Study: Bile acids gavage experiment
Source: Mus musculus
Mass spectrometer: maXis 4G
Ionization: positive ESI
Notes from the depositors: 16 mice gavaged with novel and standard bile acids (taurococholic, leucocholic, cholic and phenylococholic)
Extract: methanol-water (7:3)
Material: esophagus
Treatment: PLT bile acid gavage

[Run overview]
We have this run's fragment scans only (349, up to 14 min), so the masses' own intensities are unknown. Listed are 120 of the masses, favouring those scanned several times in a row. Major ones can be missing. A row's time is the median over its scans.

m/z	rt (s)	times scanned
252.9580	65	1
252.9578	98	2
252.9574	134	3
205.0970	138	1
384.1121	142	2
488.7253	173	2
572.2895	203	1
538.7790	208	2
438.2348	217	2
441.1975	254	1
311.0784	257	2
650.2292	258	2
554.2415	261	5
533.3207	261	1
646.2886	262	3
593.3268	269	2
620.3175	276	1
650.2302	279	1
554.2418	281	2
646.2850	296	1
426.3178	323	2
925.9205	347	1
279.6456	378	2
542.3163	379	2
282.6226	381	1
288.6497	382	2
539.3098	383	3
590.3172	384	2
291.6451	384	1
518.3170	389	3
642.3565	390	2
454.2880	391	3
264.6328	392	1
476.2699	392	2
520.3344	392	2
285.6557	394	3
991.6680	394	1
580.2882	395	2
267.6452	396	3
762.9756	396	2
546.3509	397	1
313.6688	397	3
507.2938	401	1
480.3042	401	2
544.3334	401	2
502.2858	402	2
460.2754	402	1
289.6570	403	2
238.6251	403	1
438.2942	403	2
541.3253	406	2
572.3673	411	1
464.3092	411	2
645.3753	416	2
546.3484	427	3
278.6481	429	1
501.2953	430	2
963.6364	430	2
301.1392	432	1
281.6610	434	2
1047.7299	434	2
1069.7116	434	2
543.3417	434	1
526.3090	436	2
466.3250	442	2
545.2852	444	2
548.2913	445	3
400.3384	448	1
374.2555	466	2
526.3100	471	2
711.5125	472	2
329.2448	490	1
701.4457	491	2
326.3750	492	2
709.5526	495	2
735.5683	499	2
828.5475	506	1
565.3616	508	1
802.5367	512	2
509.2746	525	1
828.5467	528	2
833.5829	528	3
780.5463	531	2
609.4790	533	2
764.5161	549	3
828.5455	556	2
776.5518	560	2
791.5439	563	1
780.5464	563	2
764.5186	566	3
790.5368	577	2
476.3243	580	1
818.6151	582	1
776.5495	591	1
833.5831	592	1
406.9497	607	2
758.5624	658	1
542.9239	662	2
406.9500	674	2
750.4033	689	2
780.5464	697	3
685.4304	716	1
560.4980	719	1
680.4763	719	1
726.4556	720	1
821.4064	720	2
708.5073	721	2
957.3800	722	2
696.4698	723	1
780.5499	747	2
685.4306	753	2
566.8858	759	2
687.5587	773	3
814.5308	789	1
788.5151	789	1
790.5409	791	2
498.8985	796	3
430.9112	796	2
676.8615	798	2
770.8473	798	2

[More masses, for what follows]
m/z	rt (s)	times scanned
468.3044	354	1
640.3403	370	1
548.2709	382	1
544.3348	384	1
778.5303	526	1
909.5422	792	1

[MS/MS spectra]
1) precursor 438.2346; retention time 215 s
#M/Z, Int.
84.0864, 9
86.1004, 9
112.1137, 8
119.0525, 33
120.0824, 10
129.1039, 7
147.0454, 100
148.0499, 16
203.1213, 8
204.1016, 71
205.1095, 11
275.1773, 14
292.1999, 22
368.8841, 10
[M+H]+ of C25H31N3O4, probably Dicoumaroyl Spermidine, O=C(C=Cc1ccc(O)cc1)NCCCCNCCCNC(=O)C=Cc1ccc(O)cc1. (p = 0.81).
Chance of each structure for C25H31N3O4 [M+H]+: Dicoumaroyl Spermidine, O=C(C=Cc1ccc(O)cc1)NCCCCNCCCNC(=O)C=Cc1ccc(O)cc1, p=81%; other, p=19%
Assigned peaks: 147.0454 C9H7O2+ coumaroyl acylium; 204.1016 C12H14NO2+ (piece *CCCNC(=O)C=Cc1ccc(O)cc1); 205.1095 C12H15NO2+•; 275.1773 C16H23N2O2+

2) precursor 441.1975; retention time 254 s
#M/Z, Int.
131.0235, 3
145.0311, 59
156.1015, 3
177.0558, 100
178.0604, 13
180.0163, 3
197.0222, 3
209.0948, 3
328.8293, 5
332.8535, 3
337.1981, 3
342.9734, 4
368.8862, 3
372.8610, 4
[M+H]+ of C24H28N2O6, probably Diferuloyl putrescine, COc1cc(C=CC(=O)NCCCCNC(=O)C=Cc2ccc(O)c(OC)c2)ccc1O. (p = 0.78). Likely class: Cinnamic acids and derivatives. A better scan would help confirm this.
Chance of each structure for C24H28N2O6 [M+H]+: Diferuloyl putrescine, COc1cc(C=CC(=O)NCCCCNC(=O)C=Cc2ccc(O)c(OC)c2)ccc1O, p=78%; other, p=22%
Assigned peaks: 177.0558 C10H9O3+ feruloyl acylium

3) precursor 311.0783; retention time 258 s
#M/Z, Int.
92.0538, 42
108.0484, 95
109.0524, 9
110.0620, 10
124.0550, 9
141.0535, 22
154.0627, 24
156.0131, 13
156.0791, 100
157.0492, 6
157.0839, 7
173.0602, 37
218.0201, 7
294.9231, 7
C12H14N4O4S, [M+H]+: Sulfadimethoxine or an isomer (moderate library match). COc1cc(NS(=O)(=O)c2ccc(N)cc2)nc(OC)n1.
Assigned peaks: 92.0538 C3H10NS+; 108.0484 C3H10NOS+; 141.0535 C5H7N3O2+•; 154.0627 C8H10O3+•; 157.0492 C7H9O4+

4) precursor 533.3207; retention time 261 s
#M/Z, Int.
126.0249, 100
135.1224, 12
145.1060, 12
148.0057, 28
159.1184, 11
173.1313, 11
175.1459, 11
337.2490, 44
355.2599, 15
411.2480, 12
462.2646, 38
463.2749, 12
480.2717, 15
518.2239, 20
[M+NH4]+ of C26H45NO7S; probably taurohyocholic acid, CC(CCC(=O)NCCS(=O)(=O)O)C1CCC2C3C(O)C(O)C4CC(O)CCC4(C)C3CCC12C or a near isomer. (p = 0.76).
Chance of each structure for C26H45NO7S [M+NH4]+: taurohyocholic acid, CC(CCC(=O)NCCS(=O)(=O)O)C1CCC2C3C(O)C(O)C4CC(O)CCC4(C)C3CCC12C, p=17%; CC(CCC(=O)NCCS(=O)(=O)O)C1CCC2C3(O)CCC4CC(O)CCC4(C)C3CC(O)C12C, p=6%; other, p=77%
Assigned peaks: 126.0249 C5H6N2S+•; 145.1060 C8H17S+; 148.0057 C4H6NO3S+; 337.2490 C19H33N2O3+; 355.2599 C19H35N2O4+; 411.2480 C21H35N2O6+; 463.2749 C23H43O7S+

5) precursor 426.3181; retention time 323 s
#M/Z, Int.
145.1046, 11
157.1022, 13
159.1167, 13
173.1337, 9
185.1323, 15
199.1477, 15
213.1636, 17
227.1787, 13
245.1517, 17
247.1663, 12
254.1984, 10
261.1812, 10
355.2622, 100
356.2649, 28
cholic acid, CC(CCC(=O)O)C1CCC2C3C(O)CC4CC(O)CCC4(C)C3CC(O)C12C or a close isomer (C24H40O5, [M+NH4]+). (p = 0.95).
Chance of each structure for C24H40O5 [M+NH4]+: cholic acid, CC(CCC(=O)O)C1CCC2C3C(O)CC4CC(O)CCC4(C)C3CC(O)C12C, p=41%; CC(CCC(=O)O)C1C(O)CC2C3C(O)CC4CCCCC4(C)C3CC(O)C21C, p=6%; CC(CCC(=O)O)C1CC(O)C2C3CCC4CC(O)CCC4(C)C3C(O)CC12C, p=6%; avicholic acid, CC(CCC(=O)O)C1C(O)CC2C3C(O)CC4CC(O)CCC4(C)C3CCC21C, p=5%; CC(CCC(=O)O)C1CCC2C3C(O)CC4CC(O)CCC4(C)C3C(O)CC12C, p=3%; other, p=39%
Assigned peaks: 157.1022 C12H13+; 159.1167 C12H15+; 173.1337 C13H17+; 185.1323 C14H17+; 199.1477 C15H19+; 213.1636 C16H21+; 227.1787 C17H23+; 355.2622 C24H35O2+

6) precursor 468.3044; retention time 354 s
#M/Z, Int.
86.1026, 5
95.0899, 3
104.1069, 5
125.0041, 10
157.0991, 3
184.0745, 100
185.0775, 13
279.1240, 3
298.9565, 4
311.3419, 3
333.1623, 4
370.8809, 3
Level 3: LPC 14:0 | C22H46NO7P | [M+H]+.
Assigned peaks: 104.1069 C5H14NO+; 184.0745 C5H15NO4P+

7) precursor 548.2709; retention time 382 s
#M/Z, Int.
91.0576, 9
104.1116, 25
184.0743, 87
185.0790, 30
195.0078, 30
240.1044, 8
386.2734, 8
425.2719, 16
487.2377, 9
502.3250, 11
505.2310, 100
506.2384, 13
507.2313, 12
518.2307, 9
A weak lead: LPE 22:6, C27H44NO7P, [M+Na]+. A better scan would help confirm this. (p = 0.53).
Assigned peaks: 425.2719 C23H40NO4P+•; 505.2310 C25H39NaO7P+; 506.2384 C25H40NaO7P+•; 518.2307 C25H38NNaO7P+

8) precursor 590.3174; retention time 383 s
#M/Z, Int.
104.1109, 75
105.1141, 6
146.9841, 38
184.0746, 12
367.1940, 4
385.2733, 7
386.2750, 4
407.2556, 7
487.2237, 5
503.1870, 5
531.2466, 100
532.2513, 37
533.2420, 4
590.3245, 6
A weak lead: LPC 22:6, C30H50NO7P, [M+Na]+. (p = 0.61).
Assigned peaks: 146.9841 C4H4O4P+; 487.2237 C25H37NaO6P+; 531.2466 C27H41NaO7P+; 590.3245 C30H50NNaO7P+ precursor

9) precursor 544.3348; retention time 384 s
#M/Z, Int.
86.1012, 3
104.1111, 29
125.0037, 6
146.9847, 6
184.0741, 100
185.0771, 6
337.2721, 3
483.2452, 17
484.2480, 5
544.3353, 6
Probably LPC 20:4, C28H50NO7P, as [M+H]+. (p = 0.73).
Assigned peaks: 146.9847 C4H4O4P+; 184.0741 C5H15NO4P+; 544.3353 C28H51NO7P+ precursor

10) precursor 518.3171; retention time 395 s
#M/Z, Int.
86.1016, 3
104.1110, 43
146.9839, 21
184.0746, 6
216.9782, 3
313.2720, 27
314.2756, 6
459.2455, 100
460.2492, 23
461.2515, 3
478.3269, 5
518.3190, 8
[M+Na]+ of LPC 16:0, C24H50NO7P. (p = 0.96).
Assigned peaks: 146.9839 C4H4O4P+; 313.2720 C19H37O3+; 459.2455 C21H41NaO7P+; 518.3190 C24H50NNaO7P+ precursor

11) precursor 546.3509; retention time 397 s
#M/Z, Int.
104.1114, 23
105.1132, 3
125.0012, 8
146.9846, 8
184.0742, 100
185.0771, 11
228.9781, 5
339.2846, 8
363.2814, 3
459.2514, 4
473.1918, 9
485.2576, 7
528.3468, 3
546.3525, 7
A weak lead: LPC 20:3, C28H52NO7P, [M+H]+. (p = 0.69).
Assigned peaks: 125.0012 C2H6O4P+; 146.9846 C4H4O4P+; 184.0742 C5H15NO4P+; 546.3525 C28H53NO7P+ precursor

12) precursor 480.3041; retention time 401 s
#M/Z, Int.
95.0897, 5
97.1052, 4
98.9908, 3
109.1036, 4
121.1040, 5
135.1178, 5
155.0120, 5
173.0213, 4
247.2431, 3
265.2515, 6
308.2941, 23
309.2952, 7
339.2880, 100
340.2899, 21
[M+H]+ of LPE 18:1, C23H46NO7P (rule-based lipid annotation). The chain is known only by its carbons and double bonds.
Assigned peaks: 135.1178 C10H15+; 265.2515 C18H33O+; 308.2941 C20H38NO+; 339.2880 C21H39O3+

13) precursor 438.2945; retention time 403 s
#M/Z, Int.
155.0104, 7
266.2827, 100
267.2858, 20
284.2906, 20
LPE O-16:1, C21H44NO6P, [M+H]+ (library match).
Assigned peaks: 155.0104 C3H8O5P+; 266.2827 C18H36N+

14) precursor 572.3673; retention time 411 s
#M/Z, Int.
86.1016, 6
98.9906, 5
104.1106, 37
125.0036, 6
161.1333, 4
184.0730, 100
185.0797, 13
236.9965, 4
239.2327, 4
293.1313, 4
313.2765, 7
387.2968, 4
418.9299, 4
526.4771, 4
[M+H]+ of LPC 22:4, C30H54NO7P. (p = 0.95).
Assigned peaks: 184.0730 C5H15NO4P+; 185.0797 C9H13O4+

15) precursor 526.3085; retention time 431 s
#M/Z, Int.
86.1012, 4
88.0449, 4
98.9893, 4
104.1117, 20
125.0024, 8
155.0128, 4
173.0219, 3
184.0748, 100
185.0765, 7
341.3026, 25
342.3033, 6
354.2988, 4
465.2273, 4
Probably LPS 18:0, C24H48NO9P, as [M+H]+. (p = 0.88).
Assigned peaks: 354.2988 C21H40NO3+

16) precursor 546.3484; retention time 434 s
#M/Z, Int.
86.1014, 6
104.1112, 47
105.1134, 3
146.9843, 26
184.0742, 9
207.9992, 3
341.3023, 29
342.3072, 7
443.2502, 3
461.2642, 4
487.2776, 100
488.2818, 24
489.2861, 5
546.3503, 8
Lipid LPC 18:0 (C26H54NO7P, [M+Na]+), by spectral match. The spectrum gives chain length, not branching or attachment site.
Assigned peaks: 146.9843 C4H4O4P+; 487.2776 C23H45NaO7P+; 546.3503 C26H54NNaO7P+ precursor

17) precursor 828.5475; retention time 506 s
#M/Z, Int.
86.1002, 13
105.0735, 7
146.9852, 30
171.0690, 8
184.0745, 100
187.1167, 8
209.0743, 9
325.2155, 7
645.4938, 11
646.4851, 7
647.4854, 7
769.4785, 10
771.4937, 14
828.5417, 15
Probably PC 40:8;O, C48H80NO9P, as [M+H-H2O]+. (p = 0.76).
Assigned peaks: 146.9852 C4H4O4P+; 184.0745 C5H15NO4P+; 769.4785 C45H70O8P+; 771.4937 C45H72O8P+

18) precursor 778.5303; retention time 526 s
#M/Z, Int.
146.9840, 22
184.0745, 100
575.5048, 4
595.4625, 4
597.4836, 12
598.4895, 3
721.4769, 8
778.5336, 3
[M+H]+ of PC 36:6, C44H76NO8P. (p = 0.98).
Assigned peaks: 146.9840 C4H4O4P+; 575.5048 C37H67O4+; 721.4769 C41H70O8P+; 778.5336 C44H77NO8P+ precursor

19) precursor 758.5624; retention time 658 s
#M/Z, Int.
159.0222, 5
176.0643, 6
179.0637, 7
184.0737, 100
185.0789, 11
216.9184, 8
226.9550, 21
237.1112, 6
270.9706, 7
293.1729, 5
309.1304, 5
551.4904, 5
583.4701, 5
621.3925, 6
PC 34:2, C42H80NO8P, [M+H]+; phosphatidylcholine by its class-specific fragments. Sum composition; the individual chains are not resolved.
Assigned peaks: 184.0737 C5H15NO4P+; 237.1112 C13H17O4+; 293.1729 C17H25O4+; 583.4701 C31H68O7P+

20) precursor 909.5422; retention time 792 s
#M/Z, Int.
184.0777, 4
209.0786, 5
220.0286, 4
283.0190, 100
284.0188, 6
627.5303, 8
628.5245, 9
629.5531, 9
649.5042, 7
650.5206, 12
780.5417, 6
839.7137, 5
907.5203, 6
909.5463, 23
A weak lead: PI 38:4, C47H83O13P, [M+Na]+. (p = 0.50).
Assigned peaks: 209.0786 C9H14NaO4+; 283.0190 C6H13NaO9P+; 909.5463 C47H83NaO13P+ precursor

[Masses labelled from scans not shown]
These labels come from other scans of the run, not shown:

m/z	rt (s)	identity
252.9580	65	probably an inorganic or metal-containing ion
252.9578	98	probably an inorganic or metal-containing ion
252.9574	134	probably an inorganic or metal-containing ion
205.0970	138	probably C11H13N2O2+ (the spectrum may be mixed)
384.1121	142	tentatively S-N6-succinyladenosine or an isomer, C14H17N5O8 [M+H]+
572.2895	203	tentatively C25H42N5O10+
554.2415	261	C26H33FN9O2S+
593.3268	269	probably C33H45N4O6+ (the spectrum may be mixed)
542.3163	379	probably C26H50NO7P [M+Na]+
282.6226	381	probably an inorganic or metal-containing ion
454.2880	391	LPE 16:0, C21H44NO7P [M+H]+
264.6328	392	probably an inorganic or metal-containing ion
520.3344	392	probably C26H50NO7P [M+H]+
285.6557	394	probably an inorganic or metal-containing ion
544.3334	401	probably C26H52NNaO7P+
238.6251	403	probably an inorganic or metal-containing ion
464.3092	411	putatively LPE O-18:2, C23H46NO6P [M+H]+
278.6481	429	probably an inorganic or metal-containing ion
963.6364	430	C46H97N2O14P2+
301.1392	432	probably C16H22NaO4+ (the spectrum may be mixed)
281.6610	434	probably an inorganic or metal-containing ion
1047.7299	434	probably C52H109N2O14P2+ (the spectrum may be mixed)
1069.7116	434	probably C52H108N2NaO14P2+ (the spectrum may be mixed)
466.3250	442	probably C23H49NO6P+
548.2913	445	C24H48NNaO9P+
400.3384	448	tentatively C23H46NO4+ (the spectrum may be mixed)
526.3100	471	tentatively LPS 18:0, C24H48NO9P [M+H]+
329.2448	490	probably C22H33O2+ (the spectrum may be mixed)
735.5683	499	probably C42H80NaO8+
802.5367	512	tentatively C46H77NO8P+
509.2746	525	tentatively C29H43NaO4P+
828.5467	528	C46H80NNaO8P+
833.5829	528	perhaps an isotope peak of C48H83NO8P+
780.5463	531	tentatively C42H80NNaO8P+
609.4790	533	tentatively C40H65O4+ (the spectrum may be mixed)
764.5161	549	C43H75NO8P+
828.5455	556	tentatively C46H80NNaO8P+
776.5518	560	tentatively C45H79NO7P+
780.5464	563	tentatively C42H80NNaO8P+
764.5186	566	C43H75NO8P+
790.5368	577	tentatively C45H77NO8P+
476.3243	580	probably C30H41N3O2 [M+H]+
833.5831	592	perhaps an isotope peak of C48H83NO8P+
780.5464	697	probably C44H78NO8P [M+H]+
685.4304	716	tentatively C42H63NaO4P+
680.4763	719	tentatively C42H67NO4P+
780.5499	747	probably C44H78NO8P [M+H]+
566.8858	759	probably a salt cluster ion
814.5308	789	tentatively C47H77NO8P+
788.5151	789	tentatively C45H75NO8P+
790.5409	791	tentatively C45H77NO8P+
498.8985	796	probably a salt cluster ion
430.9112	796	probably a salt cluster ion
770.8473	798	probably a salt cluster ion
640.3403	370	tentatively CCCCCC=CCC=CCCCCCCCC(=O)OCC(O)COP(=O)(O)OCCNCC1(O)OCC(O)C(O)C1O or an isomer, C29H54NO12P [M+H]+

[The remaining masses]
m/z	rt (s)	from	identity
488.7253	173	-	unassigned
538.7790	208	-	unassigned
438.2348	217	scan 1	likely Dicoumaroyl Spermidine, C25H31N3O4 [M+H]+
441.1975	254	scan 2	likely Diferuloyl putrescine, C24H28N2O6 [M+H]+
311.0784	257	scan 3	tentatively Sulfadimethoxine or an isomer, C12H14N4O4S [M+H]+, often an added standard
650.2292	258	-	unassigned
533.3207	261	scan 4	likely taurohyocholic acid or an isomer, C26H45NO7S [M+NH4]+
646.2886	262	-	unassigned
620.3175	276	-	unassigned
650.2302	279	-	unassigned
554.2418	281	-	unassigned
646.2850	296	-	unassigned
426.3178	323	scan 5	cholic acid or an isomer, C24H40O5 [M+NH4]+
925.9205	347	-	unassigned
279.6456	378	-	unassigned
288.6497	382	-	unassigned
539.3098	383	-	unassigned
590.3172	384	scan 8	tentatively LPC 22:6, C30H50NO7P [M+Na]+
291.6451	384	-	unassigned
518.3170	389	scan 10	LPC 16:0, C24H50NO7P [M+Na]+
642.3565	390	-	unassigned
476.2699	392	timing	probably [M+Na]+ of the molecule that gives 454.2880 (LPE 16:0)
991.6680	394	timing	probably [2M+H]+ of the molecule that gives 518.3170 (LPC 16:0)
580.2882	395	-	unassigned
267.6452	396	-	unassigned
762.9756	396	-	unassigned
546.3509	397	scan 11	tentatively LPC 20:3, C28H52NO7P [M+H]+
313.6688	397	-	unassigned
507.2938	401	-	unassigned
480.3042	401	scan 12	LPE 18:1, C23H46NO7P [M+H]+
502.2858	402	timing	probably [M+Na]+ of the molecule that gives 480.3042 (LPE 18:1)
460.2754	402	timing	probably [M+Na]+ of the molecule that gives 438.2942 (putatively LPE O-16:1)
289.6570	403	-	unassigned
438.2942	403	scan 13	putatively LPE O-16:1, C21H44NO6P [M+H]+
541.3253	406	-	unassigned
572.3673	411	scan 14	LPC 22:4, C30H54NO7P [M+H]+
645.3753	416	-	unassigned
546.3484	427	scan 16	putatively LPC 18:0, C26H54NO7P [M+Na]+
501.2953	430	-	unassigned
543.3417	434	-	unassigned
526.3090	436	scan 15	likely LPS 18:0, C24H48NO9P [M+H]+
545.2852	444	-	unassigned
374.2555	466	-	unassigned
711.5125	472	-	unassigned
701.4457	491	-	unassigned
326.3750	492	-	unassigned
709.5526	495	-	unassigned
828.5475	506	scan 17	likely PC 40:8;O, C48H80NO9P [M+H-H2O]+
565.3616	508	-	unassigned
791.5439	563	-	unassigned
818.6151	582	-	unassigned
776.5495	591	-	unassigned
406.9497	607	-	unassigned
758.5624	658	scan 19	PC 34:2, C42H80NO8P [M+H]+
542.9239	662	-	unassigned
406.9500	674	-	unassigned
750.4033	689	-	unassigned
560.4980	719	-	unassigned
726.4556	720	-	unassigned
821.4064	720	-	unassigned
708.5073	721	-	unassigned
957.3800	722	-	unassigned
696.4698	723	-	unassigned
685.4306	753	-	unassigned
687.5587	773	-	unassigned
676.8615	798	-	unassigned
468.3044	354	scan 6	LPC 14:0, C22H46NO7P [M+H]+
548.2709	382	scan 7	tentatively LPE 22:6, C27H44NO7P [M+Na]+
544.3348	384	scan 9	likely LPC 20:4, C28H50NO7P [M+H]+
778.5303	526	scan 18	PC 36:6, C44H76NO8P [M+H]+
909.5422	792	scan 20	tentatively PI 38:4, C47H83O13P [M+Na]+

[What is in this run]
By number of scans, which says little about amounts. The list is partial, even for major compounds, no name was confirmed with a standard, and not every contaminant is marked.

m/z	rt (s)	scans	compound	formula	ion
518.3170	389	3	LPC 16:0	C24H50NO7P	[M+Na]+
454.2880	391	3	LPE 16:0	C21H44NO7P	[M+H]+
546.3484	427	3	putatively LPC 18:0	C26H54NO7P	[M+Na]+
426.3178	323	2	cholic acid or an isomer	C24H40O5	[M+NH4]+
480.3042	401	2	LPE 18:1	C23H46NO7P	[M+H]+
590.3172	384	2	tentatively LPC 22:6	C30H50NO7P	[M+Na]+
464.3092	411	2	putatively LPE O-18:2	C23H46NO6P	[M+H]+
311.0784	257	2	tentatively Sulfadimethoxine or an isomer, often an added standard	C12H14N4O4S	[M+H]+
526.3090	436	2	likely LPS 18:0	C24H48NO9P	[M+H]+
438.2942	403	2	putatively LPE O-16:1	C21H44NO6P	[M+H]+
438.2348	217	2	likely Dicoumaroyl Spermidine	C25H31N3O4	[M+H]+
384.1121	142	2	tentatively S-N6-succinyladenosine or an isomer	C14H17N5O8	[M+H]+
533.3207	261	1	likely taurohyocholic acid or an isomer	C26H45NO7S	[M+NH4]+
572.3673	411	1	LPC 22:4	C30H54NO7P	[M+H]+
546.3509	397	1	tentatively LPC 20:3	C28H52NO7P	[M+H]+
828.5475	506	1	likely PC 40:8;O	C48H80NO9P	[M+H-H2O]+
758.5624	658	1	PC 34:2	C42H80NO8P	[M+H]+
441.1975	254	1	likely Diferuloyl putrescine	C24H28N2O6	[M+H]+
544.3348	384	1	likely LPC 20:4	C28H50NO7P	[M+H]+
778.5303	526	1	PC 36:6	C44H76NO8P	[M+H]+
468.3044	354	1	LPC 14:0	C22H46NO7P	[M+H]+
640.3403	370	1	tentatively CCCCCC=CCC=CCCCCCCCC(=O)OCC(O)COP(=O)(O)OCCNCC1(O)OCC(O)C(O)C1O or an isomer	C29H54NO12P	[M+H]+
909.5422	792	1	tentatively PI 38:4	C47H83O13P	[M+Na]+
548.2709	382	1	tentatively LPE 22:6	C27H44NO7P	[M+Na]+